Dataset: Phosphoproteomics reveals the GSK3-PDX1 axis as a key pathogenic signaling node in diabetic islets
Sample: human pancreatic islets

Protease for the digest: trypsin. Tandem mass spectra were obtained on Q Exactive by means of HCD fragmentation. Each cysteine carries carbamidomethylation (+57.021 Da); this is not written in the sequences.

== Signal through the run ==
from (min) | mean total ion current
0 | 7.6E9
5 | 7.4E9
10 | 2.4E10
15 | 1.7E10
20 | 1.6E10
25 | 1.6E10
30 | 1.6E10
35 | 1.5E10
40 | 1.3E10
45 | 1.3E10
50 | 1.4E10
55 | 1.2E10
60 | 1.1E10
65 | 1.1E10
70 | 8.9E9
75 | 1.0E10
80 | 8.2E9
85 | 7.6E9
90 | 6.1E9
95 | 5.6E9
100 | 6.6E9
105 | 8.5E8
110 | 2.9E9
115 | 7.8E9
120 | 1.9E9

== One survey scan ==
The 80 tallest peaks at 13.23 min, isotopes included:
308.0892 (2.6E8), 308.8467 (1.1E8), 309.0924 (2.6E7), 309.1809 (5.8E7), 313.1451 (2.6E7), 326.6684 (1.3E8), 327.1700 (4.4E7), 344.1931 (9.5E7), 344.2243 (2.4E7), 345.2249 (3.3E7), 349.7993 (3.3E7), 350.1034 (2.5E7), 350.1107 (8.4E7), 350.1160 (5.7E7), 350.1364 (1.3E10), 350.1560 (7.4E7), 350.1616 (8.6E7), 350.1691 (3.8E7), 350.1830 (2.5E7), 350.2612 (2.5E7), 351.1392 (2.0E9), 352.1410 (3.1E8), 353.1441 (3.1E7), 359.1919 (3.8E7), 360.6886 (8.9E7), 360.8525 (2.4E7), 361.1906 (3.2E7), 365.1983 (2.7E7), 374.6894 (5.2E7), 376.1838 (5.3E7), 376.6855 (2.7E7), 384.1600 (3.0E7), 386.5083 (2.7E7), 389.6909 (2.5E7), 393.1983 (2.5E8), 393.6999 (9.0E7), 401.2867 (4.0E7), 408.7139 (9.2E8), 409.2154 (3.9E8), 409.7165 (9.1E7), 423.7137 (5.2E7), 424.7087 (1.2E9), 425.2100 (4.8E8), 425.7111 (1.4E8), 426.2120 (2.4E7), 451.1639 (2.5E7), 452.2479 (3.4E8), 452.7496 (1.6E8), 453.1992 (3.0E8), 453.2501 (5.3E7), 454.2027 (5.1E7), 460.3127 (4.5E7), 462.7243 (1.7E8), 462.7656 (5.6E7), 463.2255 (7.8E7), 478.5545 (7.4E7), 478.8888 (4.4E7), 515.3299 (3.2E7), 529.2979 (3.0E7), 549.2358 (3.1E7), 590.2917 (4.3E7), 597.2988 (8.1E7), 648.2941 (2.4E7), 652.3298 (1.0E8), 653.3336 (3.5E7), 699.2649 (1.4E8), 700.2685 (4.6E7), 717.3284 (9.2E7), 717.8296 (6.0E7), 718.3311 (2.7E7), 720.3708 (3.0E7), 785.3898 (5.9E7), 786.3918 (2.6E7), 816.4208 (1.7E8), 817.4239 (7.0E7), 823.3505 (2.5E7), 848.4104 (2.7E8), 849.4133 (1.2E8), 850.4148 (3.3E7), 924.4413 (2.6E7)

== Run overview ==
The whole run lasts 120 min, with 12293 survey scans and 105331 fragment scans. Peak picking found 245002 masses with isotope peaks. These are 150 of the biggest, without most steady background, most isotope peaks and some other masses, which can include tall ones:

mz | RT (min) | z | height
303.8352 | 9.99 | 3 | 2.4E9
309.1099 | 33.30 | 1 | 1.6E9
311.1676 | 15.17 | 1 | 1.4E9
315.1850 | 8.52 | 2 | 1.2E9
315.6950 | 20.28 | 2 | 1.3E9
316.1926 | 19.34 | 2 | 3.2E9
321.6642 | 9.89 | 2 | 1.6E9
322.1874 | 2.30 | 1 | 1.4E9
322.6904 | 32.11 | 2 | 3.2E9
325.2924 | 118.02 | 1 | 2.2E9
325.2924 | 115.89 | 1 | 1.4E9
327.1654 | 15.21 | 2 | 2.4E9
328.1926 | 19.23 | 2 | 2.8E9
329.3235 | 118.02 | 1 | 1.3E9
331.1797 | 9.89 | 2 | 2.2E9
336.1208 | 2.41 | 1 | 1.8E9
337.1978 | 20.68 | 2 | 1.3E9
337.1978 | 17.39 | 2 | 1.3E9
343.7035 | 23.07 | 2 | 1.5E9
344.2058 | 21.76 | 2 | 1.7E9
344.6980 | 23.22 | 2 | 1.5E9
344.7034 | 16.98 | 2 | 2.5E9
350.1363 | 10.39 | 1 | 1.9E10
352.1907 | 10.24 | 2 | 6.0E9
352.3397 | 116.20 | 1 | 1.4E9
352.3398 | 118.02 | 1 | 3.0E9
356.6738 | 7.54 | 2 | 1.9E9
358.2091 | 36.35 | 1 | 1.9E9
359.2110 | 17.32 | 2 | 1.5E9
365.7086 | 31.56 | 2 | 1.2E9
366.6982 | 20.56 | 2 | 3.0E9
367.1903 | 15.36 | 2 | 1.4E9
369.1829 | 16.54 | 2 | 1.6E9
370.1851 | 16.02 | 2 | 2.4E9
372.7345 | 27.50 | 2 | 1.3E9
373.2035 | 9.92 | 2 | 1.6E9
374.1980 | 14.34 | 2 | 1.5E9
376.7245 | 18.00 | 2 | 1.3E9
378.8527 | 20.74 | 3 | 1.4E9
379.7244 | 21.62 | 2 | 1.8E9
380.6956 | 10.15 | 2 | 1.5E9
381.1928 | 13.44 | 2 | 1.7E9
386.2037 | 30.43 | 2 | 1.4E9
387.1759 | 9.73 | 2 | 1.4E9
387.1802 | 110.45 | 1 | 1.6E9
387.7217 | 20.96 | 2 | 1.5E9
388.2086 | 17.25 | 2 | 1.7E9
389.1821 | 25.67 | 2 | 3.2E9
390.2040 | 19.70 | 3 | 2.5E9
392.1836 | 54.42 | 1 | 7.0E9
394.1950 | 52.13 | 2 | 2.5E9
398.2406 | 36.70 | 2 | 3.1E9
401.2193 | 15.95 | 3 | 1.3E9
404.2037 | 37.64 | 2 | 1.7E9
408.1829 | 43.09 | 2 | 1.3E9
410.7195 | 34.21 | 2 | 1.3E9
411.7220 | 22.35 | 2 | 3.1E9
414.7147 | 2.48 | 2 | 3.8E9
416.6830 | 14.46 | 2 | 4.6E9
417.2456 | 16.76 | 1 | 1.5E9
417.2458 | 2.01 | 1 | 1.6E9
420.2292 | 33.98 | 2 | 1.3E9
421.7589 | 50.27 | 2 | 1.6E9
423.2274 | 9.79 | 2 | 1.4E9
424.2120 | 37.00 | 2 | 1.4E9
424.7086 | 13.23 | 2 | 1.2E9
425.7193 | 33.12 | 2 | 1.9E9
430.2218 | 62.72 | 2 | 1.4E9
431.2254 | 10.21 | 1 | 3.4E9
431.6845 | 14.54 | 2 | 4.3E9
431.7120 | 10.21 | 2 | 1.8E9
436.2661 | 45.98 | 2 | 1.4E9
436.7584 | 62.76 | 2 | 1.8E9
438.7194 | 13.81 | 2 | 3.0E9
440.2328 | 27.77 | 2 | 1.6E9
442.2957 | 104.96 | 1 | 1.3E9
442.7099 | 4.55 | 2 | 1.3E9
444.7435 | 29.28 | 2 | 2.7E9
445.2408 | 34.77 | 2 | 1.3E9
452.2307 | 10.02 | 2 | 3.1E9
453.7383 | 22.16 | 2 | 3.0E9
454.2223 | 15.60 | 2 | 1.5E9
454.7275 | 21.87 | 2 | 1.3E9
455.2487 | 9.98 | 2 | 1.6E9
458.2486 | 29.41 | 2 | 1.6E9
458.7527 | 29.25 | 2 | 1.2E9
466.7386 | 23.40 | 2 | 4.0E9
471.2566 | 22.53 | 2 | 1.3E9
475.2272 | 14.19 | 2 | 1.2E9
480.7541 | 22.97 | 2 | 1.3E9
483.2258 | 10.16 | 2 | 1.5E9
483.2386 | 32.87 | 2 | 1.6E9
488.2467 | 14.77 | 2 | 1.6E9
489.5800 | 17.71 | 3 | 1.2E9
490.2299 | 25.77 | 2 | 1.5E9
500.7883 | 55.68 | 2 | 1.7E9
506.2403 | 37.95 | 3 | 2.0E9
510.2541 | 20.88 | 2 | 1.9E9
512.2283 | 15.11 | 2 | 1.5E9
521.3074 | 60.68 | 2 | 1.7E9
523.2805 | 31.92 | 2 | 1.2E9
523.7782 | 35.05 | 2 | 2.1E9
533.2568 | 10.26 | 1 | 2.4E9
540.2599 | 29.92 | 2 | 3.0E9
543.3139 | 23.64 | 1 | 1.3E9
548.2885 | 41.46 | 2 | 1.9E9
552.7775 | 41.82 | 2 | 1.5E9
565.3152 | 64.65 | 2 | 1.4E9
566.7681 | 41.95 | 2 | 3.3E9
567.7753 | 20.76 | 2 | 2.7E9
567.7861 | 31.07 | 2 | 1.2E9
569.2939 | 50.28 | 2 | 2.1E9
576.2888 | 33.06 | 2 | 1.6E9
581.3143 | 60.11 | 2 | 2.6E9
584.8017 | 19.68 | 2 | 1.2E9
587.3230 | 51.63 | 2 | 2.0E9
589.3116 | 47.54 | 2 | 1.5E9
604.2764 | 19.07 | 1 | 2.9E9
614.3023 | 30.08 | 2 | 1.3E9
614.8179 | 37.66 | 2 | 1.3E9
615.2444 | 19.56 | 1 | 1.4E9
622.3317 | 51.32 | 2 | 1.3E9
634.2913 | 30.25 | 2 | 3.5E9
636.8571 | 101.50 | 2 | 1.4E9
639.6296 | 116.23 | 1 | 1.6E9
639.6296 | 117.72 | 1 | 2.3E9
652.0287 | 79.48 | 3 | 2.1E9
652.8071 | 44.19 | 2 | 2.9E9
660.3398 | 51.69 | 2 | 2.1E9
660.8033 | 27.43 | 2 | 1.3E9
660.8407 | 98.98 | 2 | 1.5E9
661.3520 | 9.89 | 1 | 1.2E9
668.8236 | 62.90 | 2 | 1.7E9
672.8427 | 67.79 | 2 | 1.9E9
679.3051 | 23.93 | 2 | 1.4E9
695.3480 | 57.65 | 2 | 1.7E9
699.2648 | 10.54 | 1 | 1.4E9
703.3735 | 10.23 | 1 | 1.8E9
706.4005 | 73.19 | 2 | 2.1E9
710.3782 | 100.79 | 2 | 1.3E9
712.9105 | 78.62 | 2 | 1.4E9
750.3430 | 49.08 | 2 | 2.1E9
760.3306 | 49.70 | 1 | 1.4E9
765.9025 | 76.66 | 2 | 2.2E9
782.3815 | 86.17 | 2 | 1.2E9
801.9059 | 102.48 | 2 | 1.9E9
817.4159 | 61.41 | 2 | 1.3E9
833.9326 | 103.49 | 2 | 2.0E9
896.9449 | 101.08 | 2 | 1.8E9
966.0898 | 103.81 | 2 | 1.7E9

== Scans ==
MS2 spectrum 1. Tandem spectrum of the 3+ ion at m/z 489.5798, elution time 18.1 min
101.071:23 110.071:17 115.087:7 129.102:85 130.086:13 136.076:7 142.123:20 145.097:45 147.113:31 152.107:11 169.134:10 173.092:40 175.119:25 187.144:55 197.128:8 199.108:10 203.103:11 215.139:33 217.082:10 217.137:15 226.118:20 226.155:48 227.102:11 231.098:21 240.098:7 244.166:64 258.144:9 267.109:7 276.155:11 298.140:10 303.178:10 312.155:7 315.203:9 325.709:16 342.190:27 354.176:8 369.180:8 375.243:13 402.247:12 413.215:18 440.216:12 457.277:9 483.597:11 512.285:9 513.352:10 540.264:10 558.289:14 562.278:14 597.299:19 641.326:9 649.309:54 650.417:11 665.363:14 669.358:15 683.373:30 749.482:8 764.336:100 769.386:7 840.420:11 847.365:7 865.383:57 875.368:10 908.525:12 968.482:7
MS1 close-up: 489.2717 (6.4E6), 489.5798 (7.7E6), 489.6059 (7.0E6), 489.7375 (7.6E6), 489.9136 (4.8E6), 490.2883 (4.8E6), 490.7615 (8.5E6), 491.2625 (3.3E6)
Best match: TATPQQAQEVHEK (0.99)
Peaks accounted for:
Q immonium	101.071
H immonium	110.071
y1-H2O	129.102
y1-NH3	130.086
a2	145.097
y1	147.113
b2	173.092
y2-H2O	258.144
y2	276.155
internal PQQ	354.176
y3	413.215
y4	512.285
y9-NH3(2+)	540.264
y10(2+)	597.299
y5	641.326
y6	769.386
y7	840.420
y8	968.482

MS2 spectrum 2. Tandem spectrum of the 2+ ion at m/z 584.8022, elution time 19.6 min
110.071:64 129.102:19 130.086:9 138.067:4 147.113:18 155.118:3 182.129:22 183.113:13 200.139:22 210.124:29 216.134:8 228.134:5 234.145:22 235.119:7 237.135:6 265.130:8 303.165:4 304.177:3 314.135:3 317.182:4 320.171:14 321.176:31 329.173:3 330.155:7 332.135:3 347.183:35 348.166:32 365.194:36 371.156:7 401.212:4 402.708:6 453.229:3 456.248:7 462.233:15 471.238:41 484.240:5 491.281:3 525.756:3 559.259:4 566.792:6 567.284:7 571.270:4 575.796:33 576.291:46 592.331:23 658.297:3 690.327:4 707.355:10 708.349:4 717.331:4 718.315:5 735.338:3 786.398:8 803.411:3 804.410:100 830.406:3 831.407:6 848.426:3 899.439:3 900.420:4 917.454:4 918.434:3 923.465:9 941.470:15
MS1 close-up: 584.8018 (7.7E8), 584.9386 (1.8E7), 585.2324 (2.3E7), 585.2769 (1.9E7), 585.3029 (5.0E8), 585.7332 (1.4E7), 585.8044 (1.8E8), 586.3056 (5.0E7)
Best match: QVHPDTGISSK (0.99)
Peaks accounted for:
H immonium	110.071
y1-H2O	129.102
y1-NH3	130.086
y1	147.113
a2	200.139
b2-H2O	210.124
y2-H2O	216.134
b2	228.134
y2	234.145
internal HP	235.119
internal VH	237.135
y3-H2O	303.165
internal PDT	314.135
y3	321.176
b3-H2O	347.183
b3-NH3	348.166
b3	365.194
internal PDTG	371.156
y8(2+)	402.708
y9-H2O(2+)	462.233
y9(2+)	471.238
internal PDTGI	484.240
y5	491.281
b5-H2O	559.259
internal PDTGIS	571.270
precursor-H2O(2+)	575.796
precursor-NH3(2+)	576.291
y6	592.331
y7-NH3	690.327
y7	707.355
b7-H2O	717.331
b7-NH3	718.315
b7	735.338
y8-H2O	786.398
y8	804.410
b8-NH3	831.407
b8	848.426
b9-H2O	917.454
b9-NH3	918.434
y9-H2O	923.465
y9	941.470

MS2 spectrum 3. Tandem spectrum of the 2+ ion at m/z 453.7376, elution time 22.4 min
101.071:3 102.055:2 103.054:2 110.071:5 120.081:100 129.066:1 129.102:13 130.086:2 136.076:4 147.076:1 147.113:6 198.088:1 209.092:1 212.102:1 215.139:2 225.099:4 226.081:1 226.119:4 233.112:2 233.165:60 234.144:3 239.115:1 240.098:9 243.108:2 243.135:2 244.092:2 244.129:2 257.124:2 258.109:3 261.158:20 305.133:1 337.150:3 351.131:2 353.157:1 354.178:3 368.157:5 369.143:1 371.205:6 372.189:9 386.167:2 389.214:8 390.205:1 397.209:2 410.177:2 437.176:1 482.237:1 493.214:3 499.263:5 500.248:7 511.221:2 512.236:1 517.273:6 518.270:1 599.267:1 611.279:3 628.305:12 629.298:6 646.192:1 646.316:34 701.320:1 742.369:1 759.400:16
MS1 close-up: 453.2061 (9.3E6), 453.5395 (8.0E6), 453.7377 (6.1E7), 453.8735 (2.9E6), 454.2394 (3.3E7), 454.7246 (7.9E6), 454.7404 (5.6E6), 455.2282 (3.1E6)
Best match: FLEQQNK (0.98)
Peaks accounted for:
Q immonium	101.071
E immonium	102.055
F immonium	120.081
y1-H2O	129.102
y1-NH3	130.086
y1	147.113
internal LE-CO	215.139
a2	233.165
internal EQ-H2O	240.098
internal QN	243.108
internal LE	243.135
y2-NH3	244.129
internal QQ	257.124
internal EQ	258.109
b2	261.158
internal EQQ-H2O	368.157
y6-H2O(2+)	371.205
b3-H2O	372.189
internal EQQ	386.167
y3	389.214
b3	390.205
y4-H2O	499.263
b4-H2O	500.248
y4	517.273
b4	518.270
b5-H2O	628.305
b5-NH3	629.298
b5	646.316
y6-NH3	742.369
y6	759.400
Looks chimeric with: HSQGTFTSDYSK (3+, m/z 453.21): b2 225.099, y2 234.144, b3 353.157, y3 397.209, b4 410.177, y4 512.236, y5 599.267

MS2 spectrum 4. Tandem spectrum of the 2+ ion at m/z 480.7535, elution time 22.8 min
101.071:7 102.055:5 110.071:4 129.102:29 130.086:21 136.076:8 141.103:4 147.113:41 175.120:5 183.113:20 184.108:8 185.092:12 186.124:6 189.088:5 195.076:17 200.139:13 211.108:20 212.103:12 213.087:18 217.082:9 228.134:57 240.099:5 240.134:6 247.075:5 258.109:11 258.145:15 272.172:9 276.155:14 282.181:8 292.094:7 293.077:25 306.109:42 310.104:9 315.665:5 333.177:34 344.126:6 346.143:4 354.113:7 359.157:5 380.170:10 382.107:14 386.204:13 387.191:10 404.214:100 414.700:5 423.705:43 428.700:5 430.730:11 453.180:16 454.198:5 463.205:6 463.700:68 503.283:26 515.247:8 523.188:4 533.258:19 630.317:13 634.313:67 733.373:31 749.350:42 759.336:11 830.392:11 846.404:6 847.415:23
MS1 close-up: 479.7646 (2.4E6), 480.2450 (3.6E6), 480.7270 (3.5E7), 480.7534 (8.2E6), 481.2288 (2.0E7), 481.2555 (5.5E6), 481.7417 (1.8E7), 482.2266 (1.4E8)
Best match: LNVTEQEK (0.99)
Peaks accounted for:
Q immonium	101.071
E immonium	102.055
y1-H2O	129.102
y1-NH3	130.086
y1	147.113
a2	200.139
b2-NH3	211.108
b2	228.134
internal EQ-H2O	240.099
internal EQ	258.109
y2-H2O	258.145
y2	276.155
internal TEQ	359.157
y3-H2O	386.204
y3-NH3	387.191
y3	404.214
y4-H2O	515.247
y4	533.258
y6	733.373
y7-NH3	830.392
y7	847.415
Looks chimeric with: NPDMVAGEK (2+, m/z 480.73): b2 212.103, y3 333.177, y5 503.283, y7 749.350, y8 846.404

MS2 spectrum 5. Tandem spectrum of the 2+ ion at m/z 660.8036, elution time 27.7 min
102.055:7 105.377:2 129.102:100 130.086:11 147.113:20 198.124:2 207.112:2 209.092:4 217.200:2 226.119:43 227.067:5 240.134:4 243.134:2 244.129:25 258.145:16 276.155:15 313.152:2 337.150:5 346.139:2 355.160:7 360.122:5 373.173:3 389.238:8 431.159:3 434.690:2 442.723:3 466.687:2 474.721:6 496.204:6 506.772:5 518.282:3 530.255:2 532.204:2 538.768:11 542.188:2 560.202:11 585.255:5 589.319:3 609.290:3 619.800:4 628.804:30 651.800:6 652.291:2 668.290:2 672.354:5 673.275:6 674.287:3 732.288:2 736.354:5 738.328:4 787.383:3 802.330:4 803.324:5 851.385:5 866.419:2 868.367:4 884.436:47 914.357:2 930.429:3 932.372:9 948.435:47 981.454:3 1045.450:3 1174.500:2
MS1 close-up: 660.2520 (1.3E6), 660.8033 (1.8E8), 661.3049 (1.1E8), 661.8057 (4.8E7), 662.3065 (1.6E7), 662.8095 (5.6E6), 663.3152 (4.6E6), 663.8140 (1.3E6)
Best match: (ac)-SDKPDM(ox)AEIEK (0.99)
Peaks accounted for:
a1	102.055
y1-H2O	129.102
y1-NH3	130.086
y1	147.113
b2-H2O	227.067
y2-H2O	258.145
y2	276.155
b3-H2O	355.160
internal PDM(ox)	360.122
b3	373.173
y3	389.238
internal PDM(ox)A	431.159
y8-CH4SO(2+)	442.723
b8(2+)	466.687
y8(2+)	474.721
y9-CH4SO(2+)	506.772
y4	518.282
y9-NH3(2+)	530.255
y9(2+)	538.768
internal PDM(ox)AE	560.202
b5	585.255
y5	589.319
precursor-CH4SO(2+)	628.804
precursor-H2O(2+)	651.800
precursor-NH3(2+)	652.291
b6-CH4SO	668.290
y6-CH4SO	672.354
b6	732.288
y6	736.354
y7-CH4SO	787.383
b7	803.324
y7	851.385
b8-CH4SO	868.367
y8-CH4SO	884.436
b8-H2O	914.357
y8-H2O	930.429
b8	932.372
y8	948.435
b9-CH4SO	981.454
b9	1045.450
b10	1174.500

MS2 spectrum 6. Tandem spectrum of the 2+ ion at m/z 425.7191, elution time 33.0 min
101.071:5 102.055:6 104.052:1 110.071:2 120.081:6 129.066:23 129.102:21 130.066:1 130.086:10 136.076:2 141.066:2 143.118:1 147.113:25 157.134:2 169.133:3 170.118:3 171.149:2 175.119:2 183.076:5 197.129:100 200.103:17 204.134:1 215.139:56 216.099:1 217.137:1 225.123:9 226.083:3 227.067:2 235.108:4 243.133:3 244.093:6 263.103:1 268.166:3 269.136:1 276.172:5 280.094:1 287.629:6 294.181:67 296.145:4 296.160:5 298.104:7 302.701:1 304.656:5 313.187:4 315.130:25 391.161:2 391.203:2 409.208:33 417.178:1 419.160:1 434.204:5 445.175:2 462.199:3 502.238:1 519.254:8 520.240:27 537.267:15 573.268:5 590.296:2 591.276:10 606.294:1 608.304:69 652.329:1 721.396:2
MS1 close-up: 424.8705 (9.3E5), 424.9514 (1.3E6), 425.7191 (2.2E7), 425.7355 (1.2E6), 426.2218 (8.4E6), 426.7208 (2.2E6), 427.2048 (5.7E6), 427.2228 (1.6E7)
Best match: EIAQDFK (0.99)
Peaks accounted for:
Q immonium	101.071
a1	102.055
F immonium	120.081
y1-H2O	129.102
y1-NH3	130.086
y1	147.113
internal AQ	200.103
a2	215.139
internal QD-CO	216.099
b2-H2O	225.123
internal DF-CO	235.108
b2	243.133
internal QD	244.093
internal DF	263.103
y4(2+)	269.136
y2-H2O	276.172
y2	294.181
y5-NH3(2+)	296.145
b3-H2O	296.160
y5(2+)	304.656
internal IAQ	313.187
internal AQD	315.130
internal QDF	391.161
y3	409.208
internal AQDF	462.199
y4-H2O	519.254
y4-NH3	520.240
y4	537.267
y5-H2O	590.296
y5-NH3	591.276
y5	608.304

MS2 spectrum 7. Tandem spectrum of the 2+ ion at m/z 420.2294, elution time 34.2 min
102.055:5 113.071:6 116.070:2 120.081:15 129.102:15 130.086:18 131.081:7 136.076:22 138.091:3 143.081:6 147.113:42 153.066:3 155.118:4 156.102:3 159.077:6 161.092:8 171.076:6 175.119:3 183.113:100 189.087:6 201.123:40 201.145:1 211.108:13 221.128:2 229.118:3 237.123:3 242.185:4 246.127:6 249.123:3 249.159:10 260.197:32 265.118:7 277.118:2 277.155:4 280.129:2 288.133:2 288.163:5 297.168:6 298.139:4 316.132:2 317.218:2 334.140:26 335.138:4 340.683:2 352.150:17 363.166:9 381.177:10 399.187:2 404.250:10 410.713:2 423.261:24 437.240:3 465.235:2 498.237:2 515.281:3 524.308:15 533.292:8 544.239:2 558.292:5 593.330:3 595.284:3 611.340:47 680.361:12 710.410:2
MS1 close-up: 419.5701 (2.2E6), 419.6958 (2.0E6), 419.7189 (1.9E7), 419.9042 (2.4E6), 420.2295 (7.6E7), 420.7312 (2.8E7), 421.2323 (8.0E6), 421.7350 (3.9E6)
Best match: EVSTYIK (0.99)
Peaks accounted for:
a1	102.055
y1-H2O	129.102
y1-NH3	130.086
Y immonium	136.076
y1	147.113
internal ST-CO	161.092
internal ST-H2O	171.076
internal ST	189.087
a2	201.123
b2-H2O	211.108
b2	229.118
internal TY-CO	237.123
y2-H2O	242.185
internal YI-CO	249.159
y2	260.197
internal TY	265.118
internal YI	277.155
y5-H2O(2+)	297.168
b3-H2O	298.139
internal STY-H2O	334.140
internal STY	352.150
b4-H2O	399.187
y3	423.261
internal STYI	465.235
y4	524.308
y5-H2O	593.330
y5	611.340
y6	710.410

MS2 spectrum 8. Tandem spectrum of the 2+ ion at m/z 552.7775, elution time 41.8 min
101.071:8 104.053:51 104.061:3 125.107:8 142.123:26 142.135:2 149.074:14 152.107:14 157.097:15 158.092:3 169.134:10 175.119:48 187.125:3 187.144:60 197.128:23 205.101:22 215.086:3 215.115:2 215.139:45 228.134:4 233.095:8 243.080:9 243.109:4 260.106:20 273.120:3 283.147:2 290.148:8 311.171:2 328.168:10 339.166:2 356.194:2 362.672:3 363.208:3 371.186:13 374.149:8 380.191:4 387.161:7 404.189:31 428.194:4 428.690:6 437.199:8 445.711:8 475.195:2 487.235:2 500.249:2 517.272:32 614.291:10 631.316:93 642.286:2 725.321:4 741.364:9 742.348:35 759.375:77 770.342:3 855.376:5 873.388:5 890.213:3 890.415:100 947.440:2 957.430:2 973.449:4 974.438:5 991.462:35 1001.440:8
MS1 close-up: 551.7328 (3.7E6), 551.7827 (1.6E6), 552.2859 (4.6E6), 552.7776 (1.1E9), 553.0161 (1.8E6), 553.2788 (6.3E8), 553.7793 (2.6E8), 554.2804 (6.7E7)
Best match: ITMQNLNDR (0.50); or LTMQNLNDR (0.50)
Peaks accounted for under the best match:
Q immonium	101.071
M immonium	104.053
y1-NH3	158.092
y1	175.119
a2	187.144
b2-H2O	197.128
internal TM-CO	205.101
internal TM-H2O	215.086
internal QN-CO	215.115
b2	215.139
internal NL	228.134
internal TM	233.095
internal QN	243.109
internal MQ	260.106
y2-NH3	273.120
y2	290.148
b3-H2O	328.168
internal QNL	356.194
y6-H2O(2+)	371.186
internal MQN	374.149
y6(2+)	380.191
y3-NH3	387.161
y3	404.189
y7-NH3(2+)	437.199
y7(2+)	445.711
internal TMQN	475.195
y8-H2O(2+)	487.235
y4-NH3	500.249
y4	517.272
y5-NH3	614.291
y5	631.316
y6-H2O	741.364
y6-NH3	742.348
y6	759.375
y7-NH3	873.388
y7	890.415
y8-H2O	973.449
y8-NH3	974.438
y8	991.462

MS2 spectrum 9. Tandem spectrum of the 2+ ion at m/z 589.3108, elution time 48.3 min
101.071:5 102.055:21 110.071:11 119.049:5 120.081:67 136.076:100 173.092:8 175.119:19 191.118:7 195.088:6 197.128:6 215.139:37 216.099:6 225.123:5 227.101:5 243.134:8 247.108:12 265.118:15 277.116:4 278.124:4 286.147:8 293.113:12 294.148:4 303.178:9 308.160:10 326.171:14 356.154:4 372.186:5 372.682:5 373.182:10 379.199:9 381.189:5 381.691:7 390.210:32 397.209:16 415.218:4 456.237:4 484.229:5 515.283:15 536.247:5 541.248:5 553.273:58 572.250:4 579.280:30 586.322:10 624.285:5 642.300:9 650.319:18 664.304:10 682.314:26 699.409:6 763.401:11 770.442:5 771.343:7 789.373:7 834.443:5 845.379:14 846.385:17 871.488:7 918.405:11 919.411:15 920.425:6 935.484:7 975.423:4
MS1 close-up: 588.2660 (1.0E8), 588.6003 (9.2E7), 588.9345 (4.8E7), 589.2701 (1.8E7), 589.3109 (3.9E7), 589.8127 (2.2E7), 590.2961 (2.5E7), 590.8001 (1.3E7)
Best match: EITALAPSTM(ox)K (0.99)
Peaks accounted for:
a1	102.055
a2	215.139
b2-H2O	225.123
b2	243.134
y2	294.148
b3-H2O	326.171
b4-H2O	397.209
b4	415.218
y5-CH4SO	515.283
y5	579.280
y6-CH4SO	586.322
y6	650.319
y7	763.401
y8-CH4SO	770.442
y8	834.443
y9-CH4SO	871.488
y9	935.484
Looks chimeric with: FAQHGTFEYEYSQR (3+, m/z 588.27): y1 175.119, y2 303.178, y3 390.210, b4 484.229, b5 541.248, y4 553.273, b6 642.300, y5 682.314, b7 789.373, y6 845.379, b8 918.405

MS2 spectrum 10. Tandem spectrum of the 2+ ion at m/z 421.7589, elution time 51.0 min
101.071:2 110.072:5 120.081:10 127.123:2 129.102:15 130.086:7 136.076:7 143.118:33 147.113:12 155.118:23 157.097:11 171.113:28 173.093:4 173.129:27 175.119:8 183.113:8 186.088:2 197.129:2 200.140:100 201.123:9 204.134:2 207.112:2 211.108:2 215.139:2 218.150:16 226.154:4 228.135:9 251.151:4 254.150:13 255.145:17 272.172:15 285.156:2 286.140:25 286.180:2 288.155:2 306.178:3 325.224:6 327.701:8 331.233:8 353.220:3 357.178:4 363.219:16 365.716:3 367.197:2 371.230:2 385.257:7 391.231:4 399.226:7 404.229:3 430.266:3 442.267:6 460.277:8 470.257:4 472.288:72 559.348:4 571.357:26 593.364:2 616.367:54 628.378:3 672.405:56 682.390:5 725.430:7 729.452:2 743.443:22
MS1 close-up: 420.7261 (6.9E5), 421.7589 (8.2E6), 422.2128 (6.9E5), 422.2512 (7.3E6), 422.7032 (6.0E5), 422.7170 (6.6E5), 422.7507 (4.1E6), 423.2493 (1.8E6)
Best match: VATVSLPR (0.99)
Peaks accounted for:
a2	143.118
b2	171.113
internal AT	173.093
internal TV-CO	173.129
y1	175.119
internal TV-H2O	183.113
internal TV	201.123
y4-NH3(2+)	228.135
b3-H2O	254.150
y2-NH3	255.145
y2	272.172
y5(2+)	286.180
internal TVS	288.155
y6-H2O(2+)	327.701
b4-H2O	353.220
y7-H2O(2+)	363.219
b4	371.230
y3	385.257
y4	472.288
y5	571.357
y6	672.405
y7-H2O	725.430
y7	743.443

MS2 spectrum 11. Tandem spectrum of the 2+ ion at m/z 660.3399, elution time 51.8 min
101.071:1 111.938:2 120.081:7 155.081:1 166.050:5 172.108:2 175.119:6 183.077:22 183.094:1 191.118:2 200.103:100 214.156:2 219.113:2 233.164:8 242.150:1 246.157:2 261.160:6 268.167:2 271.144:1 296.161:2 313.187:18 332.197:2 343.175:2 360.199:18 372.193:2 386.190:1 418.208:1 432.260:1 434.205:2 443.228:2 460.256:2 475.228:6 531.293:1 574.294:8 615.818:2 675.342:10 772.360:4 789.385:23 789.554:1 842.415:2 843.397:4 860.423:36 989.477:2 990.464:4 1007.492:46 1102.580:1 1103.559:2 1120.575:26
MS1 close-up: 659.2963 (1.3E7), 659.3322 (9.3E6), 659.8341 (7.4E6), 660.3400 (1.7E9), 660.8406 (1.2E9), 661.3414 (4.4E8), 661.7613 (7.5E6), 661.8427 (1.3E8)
Best match: AQIFANTVDNAR (0.99)
Peaks accounted for:
Q immonium	101.071
F immonium	120.081
a2	172.108
y1	175.119
b2-NH3	183.077
internal FA-CO	191.118
b2	200.103
internal QI-CO	214.156
internal FA	219.113
internal IF-CO	233.164
internal QI	242.150
y2	246.157
internal IF	261.160
b3-NH3	296.161
b3	313.187
internal IFA	332.197
y3-NH3	343.175
y3	360.199
y7-H2O(2+)	386.190
a4	432.260
internal FANT	434.205
b4-NH3	443.228
b4	460.256
y4	475.228
b5	531.293
y5	574.294
y11-H2O(2+)	615.818
y6	675.342
y7-NH3	772.360
y7	789.385
y8-H2O	842.415
y8-NH3	843.397
y8	860.423
y9-H2O	989.477
y9-NH3	990.464
y9	1007.492
y10-NH3	1103.559
y10	1120.575

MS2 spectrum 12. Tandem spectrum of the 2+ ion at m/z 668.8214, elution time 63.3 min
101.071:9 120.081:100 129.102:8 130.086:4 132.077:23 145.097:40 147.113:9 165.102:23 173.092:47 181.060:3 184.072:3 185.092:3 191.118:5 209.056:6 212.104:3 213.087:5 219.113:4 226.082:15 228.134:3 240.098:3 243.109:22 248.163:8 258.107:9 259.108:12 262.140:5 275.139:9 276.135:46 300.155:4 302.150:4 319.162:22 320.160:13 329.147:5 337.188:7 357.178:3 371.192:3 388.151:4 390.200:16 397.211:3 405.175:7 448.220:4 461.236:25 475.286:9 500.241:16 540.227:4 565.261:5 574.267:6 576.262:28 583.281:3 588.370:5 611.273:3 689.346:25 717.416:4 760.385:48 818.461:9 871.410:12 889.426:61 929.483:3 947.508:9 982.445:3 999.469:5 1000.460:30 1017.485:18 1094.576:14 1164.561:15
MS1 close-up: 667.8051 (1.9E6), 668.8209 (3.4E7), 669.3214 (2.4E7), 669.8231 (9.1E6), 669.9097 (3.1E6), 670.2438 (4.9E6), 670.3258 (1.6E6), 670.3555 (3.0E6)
Best match: TAFQEALDAAGDK (0.99)
Peaks accounted for:
Q immonium	101.071
F immonium	120.081
y1-H2O	129.102
y1-NH3	130.086
a2	145.097
y1	147.113
b2	173.092
internal AF-CO	191.118
internal AF	219.113
internal QE-H2O	240.098
internal QE	258.107
y2	262.140
internal FQ	276.135
internal ALD	300.155
b3-H2O	302.150
y3	319.162
b3	320.160
internal QEA	329.147
internal ALDA	371.192
y4	390.200
internal FQE	405.175
b4	448.220
y5	461.236
y10-H2O(2+)	500.241
y11-NH3(2+)	574.267
y6	576.262
y7	689.346
y8	760.385
y9-H2O	871.410
y9	889.426
y10-H2O	999.469
y10	1017.485
y11	1164.561

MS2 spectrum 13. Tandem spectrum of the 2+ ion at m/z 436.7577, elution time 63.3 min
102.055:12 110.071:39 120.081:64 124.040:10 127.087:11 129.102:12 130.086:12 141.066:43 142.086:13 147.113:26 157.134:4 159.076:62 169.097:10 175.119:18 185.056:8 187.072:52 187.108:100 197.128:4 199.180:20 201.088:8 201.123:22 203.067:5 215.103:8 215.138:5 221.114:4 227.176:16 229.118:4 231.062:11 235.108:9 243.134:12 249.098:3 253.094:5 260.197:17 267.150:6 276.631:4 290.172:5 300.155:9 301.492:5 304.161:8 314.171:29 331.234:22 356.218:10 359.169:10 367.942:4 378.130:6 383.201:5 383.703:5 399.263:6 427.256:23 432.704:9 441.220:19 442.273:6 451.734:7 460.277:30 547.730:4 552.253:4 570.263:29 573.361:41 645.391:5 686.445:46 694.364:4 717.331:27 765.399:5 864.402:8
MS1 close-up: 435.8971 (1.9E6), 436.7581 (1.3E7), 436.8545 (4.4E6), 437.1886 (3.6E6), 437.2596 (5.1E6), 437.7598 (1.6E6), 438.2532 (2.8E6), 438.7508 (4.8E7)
Best match: GELLEAIK (0.99)
Peaks accounted for:
E immonium	102.055
y1-H2O	129.102
y1-NH3	130.086
y1	147.113
a2	159.076
b2	187.072
y2	260.197
b3	300.155
internal LEA	314.171
y3	331.234
internal ELL	356.218
internal LLEA	427.256
y4	460.277
y5	573.361
y6	686.445
Looks chimeric with: DVDDFFEHER (3+, m/z 436.85): y1 175.119, b2 215.103, y2 304.161, y3 441.220, y4 570.263, y5 717.331, y6 864.402

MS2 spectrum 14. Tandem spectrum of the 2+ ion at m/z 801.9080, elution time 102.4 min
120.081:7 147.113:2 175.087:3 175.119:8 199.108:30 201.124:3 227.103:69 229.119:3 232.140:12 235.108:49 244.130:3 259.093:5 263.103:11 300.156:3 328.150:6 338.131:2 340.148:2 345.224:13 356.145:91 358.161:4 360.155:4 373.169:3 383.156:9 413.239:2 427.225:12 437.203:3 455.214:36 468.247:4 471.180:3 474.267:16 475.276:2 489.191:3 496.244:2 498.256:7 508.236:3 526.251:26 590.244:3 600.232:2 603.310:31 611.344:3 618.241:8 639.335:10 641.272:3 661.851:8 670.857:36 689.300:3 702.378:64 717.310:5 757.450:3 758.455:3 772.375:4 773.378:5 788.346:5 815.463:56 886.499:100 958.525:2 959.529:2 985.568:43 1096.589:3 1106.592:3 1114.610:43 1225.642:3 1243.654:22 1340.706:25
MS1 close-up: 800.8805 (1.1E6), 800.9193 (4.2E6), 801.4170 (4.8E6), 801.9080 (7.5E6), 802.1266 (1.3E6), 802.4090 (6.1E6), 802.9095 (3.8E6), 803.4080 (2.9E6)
Best match: DFPEEVAIVEELGR (0.99)
Peaks accounted for:
F immonium	120.081
y1	175.119
internal PE-CO	199.108
internal EV-CO	201.124
internal PE	227.103
internal EV	229.119
y2	232.140
a2	235.108
internal EE	259.093
b2	263.103
internal EVA	300.156
internal EEV-H2O	340.148
y3	345.224
internal PEE	356.145
internal EEV	358.161
b3	360.155
internal EVAI	413.239
internal PEEV	455.214
y4	474.267
internal PEEVA	526.251
a5	590.244
b5-H2O	600.232
y5	603.310
b5	618.241
internal PEEVAI	639.335
y12-H2O(2+)	661.851
y12(2+)	670.857
y6	702.378
b6	717.310
b7	788.346
y7	815.463
y8	886.499
y9	985.568
y10	1114.610
y11-H2O	1225.642
y11	1243.654
y12	1340.706

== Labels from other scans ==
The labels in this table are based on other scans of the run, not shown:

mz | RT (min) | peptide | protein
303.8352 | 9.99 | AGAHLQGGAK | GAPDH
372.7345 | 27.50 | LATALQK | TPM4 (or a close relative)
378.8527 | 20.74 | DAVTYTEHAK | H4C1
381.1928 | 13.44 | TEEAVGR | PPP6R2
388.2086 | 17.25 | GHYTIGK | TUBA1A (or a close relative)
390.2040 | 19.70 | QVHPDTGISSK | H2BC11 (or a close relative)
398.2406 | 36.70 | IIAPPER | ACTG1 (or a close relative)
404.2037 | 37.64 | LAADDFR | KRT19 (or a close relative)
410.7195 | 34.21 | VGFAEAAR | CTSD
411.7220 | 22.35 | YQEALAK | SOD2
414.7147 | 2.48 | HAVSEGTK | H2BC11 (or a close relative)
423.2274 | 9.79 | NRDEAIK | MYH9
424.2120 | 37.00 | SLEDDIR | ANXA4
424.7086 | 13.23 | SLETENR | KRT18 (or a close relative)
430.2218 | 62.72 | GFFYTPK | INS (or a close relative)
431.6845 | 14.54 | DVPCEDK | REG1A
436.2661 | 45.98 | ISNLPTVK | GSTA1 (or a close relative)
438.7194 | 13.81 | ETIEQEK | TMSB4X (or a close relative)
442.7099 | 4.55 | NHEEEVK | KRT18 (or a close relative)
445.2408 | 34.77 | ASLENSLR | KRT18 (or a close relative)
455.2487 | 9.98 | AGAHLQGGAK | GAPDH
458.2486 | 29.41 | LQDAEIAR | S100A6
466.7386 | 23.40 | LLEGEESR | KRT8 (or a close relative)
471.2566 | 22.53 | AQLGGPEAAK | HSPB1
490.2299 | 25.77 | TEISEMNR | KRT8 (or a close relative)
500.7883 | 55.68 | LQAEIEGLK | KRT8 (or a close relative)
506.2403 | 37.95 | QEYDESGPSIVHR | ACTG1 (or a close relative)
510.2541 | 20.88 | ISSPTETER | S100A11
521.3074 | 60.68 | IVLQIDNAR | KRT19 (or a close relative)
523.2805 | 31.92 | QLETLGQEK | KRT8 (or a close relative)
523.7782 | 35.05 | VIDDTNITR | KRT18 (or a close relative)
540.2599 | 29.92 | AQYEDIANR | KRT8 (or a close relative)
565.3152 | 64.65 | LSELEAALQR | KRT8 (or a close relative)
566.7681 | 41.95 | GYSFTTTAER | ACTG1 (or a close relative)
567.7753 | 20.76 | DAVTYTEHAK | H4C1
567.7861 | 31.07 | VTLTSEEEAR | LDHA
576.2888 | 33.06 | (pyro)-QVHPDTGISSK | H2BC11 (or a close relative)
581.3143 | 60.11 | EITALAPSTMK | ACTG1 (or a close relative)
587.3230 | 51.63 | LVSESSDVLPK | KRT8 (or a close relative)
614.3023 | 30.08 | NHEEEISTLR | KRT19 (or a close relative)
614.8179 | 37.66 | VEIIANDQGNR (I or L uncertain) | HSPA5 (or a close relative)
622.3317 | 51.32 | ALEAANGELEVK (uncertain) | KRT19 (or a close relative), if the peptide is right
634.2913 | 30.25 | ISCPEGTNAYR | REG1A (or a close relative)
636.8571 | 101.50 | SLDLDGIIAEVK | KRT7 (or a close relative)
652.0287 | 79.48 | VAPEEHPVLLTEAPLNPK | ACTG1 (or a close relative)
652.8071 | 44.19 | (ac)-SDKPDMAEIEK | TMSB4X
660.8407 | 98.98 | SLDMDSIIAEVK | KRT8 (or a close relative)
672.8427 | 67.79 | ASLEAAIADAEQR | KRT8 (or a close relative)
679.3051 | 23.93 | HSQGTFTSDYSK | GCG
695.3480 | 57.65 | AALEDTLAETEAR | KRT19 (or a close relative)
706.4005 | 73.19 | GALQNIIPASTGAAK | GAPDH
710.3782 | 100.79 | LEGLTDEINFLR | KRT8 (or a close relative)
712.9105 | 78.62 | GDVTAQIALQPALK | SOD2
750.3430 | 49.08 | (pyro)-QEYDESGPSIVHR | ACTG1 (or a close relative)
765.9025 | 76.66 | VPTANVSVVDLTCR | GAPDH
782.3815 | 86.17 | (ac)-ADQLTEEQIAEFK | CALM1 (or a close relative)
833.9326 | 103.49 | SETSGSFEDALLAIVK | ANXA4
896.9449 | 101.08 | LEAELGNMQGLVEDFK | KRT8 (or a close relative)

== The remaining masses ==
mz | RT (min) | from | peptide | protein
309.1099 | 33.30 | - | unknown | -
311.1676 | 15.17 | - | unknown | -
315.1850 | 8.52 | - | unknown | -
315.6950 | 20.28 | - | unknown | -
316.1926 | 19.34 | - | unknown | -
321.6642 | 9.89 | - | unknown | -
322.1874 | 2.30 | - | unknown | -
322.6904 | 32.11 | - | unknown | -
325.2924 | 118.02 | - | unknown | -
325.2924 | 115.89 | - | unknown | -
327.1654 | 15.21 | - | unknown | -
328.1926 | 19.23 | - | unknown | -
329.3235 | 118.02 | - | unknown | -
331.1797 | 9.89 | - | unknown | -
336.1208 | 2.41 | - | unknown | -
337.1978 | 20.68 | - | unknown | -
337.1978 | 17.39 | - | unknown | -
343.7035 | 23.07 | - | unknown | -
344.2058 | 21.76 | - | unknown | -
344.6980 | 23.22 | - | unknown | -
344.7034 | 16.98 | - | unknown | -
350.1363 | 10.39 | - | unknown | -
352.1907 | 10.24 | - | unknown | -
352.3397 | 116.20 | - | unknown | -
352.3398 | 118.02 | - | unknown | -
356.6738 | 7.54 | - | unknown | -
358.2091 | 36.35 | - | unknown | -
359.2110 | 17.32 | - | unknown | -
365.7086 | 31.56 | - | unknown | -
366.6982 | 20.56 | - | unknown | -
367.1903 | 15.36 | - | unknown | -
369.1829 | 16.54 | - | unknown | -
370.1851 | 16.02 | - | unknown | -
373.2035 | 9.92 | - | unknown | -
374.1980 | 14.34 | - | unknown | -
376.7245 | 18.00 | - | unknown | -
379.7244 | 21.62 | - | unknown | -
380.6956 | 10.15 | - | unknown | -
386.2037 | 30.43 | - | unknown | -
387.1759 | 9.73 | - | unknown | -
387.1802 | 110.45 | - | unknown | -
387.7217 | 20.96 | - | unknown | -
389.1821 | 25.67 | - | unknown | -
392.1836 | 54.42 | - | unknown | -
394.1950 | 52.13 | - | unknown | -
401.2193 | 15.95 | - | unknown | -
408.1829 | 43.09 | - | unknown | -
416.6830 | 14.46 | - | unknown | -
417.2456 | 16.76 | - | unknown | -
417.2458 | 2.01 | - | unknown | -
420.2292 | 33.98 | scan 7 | EVSTYIK | EEF1A1 (or a close relative)
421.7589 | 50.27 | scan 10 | VATVSLPR | Trypsin (P00761) of Sus scrofa, a contaminant
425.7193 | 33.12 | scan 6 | EIAQDFK | H3-3A (or a close relative)
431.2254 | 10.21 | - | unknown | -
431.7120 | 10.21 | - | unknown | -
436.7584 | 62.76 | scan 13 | GELLEAIK | SOD2
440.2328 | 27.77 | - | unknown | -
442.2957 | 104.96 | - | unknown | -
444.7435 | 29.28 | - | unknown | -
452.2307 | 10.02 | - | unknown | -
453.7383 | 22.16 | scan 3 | FLEQQNK | KRT8 (or a close relative)
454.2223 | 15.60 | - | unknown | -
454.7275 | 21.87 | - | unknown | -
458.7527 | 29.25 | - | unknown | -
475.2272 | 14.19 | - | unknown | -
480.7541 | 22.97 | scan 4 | LNVTEQEK | ENO1
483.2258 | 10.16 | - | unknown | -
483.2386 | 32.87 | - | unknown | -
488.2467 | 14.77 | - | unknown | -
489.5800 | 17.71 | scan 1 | TATPQQAQEVHEK | TPI1
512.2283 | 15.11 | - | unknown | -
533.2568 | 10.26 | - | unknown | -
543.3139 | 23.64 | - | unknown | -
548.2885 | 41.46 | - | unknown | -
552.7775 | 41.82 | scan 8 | ITMQNLNDR (I or L uncertain) | KRT19 (or a close relative)
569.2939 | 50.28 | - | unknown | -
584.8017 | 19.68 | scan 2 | QVHPDTGISSK | H2BC11 (or a close relative)
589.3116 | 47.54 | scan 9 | EITALAPSTM(ox)K | ACTG1 (or a close relative)
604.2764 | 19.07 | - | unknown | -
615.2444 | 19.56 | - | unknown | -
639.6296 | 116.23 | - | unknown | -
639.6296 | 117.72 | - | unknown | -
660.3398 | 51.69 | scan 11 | AQIFANTVDNAR | KRT18 (or a close relative)
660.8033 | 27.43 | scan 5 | (ac)-SDKPDM(ox)AEIEK | TMSB4X
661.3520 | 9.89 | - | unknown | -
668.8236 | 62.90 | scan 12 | TAFQEALDAAGDK | TXN
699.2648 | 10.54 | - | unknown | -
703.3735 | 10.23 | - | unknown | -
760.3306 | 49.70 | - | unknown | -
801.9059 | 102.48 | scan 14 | DFPEEVAIVEELGR | GCG
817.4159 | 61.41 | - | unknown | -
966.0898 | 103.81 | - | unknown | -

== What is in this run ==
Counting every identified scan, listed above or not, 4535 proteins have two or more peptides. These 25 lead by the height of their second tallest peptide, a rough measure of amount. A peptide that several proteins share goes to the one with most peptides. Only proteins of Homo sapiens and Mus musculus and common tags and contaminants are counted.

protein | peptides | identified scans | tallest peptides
Actin, cytoplasmic 2 (ACTG1, P63261) | 71 | 374 | 4.4E9 4.1E9 3.3E9
Lithostathine-1-alpha (REG1A, P05451) | 35 | 130 | 4.3E9 3.5E9 1.0E9
Keratin, type II cytoskeletal 8 (KRT8, P05787) | 57 | 283 | 4.0E9 3.0E9 3.0E9
Histone H2B type 1-J (H2BC11, P06899) (or a close relative) | 9 | 52 | 3.8E9 2.9E9 2.5E9
Thymosin beta-4 (TMSB4X, P62328) | 4 | 35 | 3.0E9 2.9E9 2.1E7
Glyceraldehyde-3-phosphate dehydrogenase (GAPDH, P04406) | 38 | 163 | 2.5E9 2.4E9 2.2E9
Keratin, type I cytoskeletal 18 (KRT18, P05783) | 42 | 168 | 2.1E9 2.1E9 1.3E9
Superoxide dismutase [Mn], mitochondrial (SOD2, P04179) | 24 | 82 | 3.1E9 1.8E9 1.4E9
Keratin, type I cytoskeletal 19 (KRT19, P08727) | 46 | 190 | 1.7E9 1.7E9 1.7E9
Pro-glucagon (GCG, P01275) | 37 | 115 | 1.9E9 1.4E9 1.3E9
Annexin A4 (ANXA4, P09525) | 35 | 94 | 2.0E9 1.4E9 1.1E9
Alpha-enolase (ENO1, P06733) | 34 | 115 | 1.6E9 1.3E9 1.2E9
Cathepsin D (CTSD, P07339) | 23 | 96 | 1.4E9 1.3E9 9.1E8
Triosephosphate isomerase (TPI1, P60174) | 25 | 74 | 1.3E9 1.2E9 1.2E9
14-3-3 protein zeta/delta (YWHAZ, P63104) | 20 | 55 | 1.3E9 1.2E9 1.1E9
Histone H3.3 (H3-3A, P84243) (or a close relative) | 9 | 21 | 1.9E9 1.2E9 2.8E8
Protein S100-A11 (S100A11, P31949) | 9 | 16 | 1.9E9 1.2E9 4.6E8
Tubulin beta-4B chain (TUBB4B, P68371) | 32 | 110 | 1.4E9 1.1E9 1.0E9
Elongation factor 1-alpha 1 (EEF1A1, P68104) (or a close relative) | 35 | 98 | 1.3E9 1.1E9 9.2E8
Fructose-bisphosphate aldolase A (ALDOA, P04075) | 40 | 95 | 1.1E9 1.1E9 9.3E8
Keratin, type II cytoskeletal 7 (KRT7, P08729) | 32 | 78 | 1.4E9 1.1E9 9.8E8
Transketolase (TKT, P29401) | 28 | 67 | 1.1E9 1.1E9 6.1E8
Histone H1.4 (H1-4, P10412) | 10 | 17 | 1.5E9 1.1E9 7.6E8
Protein S100-A6 (S100A6, P06703) | 3 | 8 | 1.6E9 1.1E9 1.0E9
Tubulin alpha-1A chain (TUBA1A, Q71U36) (or a close relative) | 31 | 84 | 1.7E9 1.0E9 9.1E8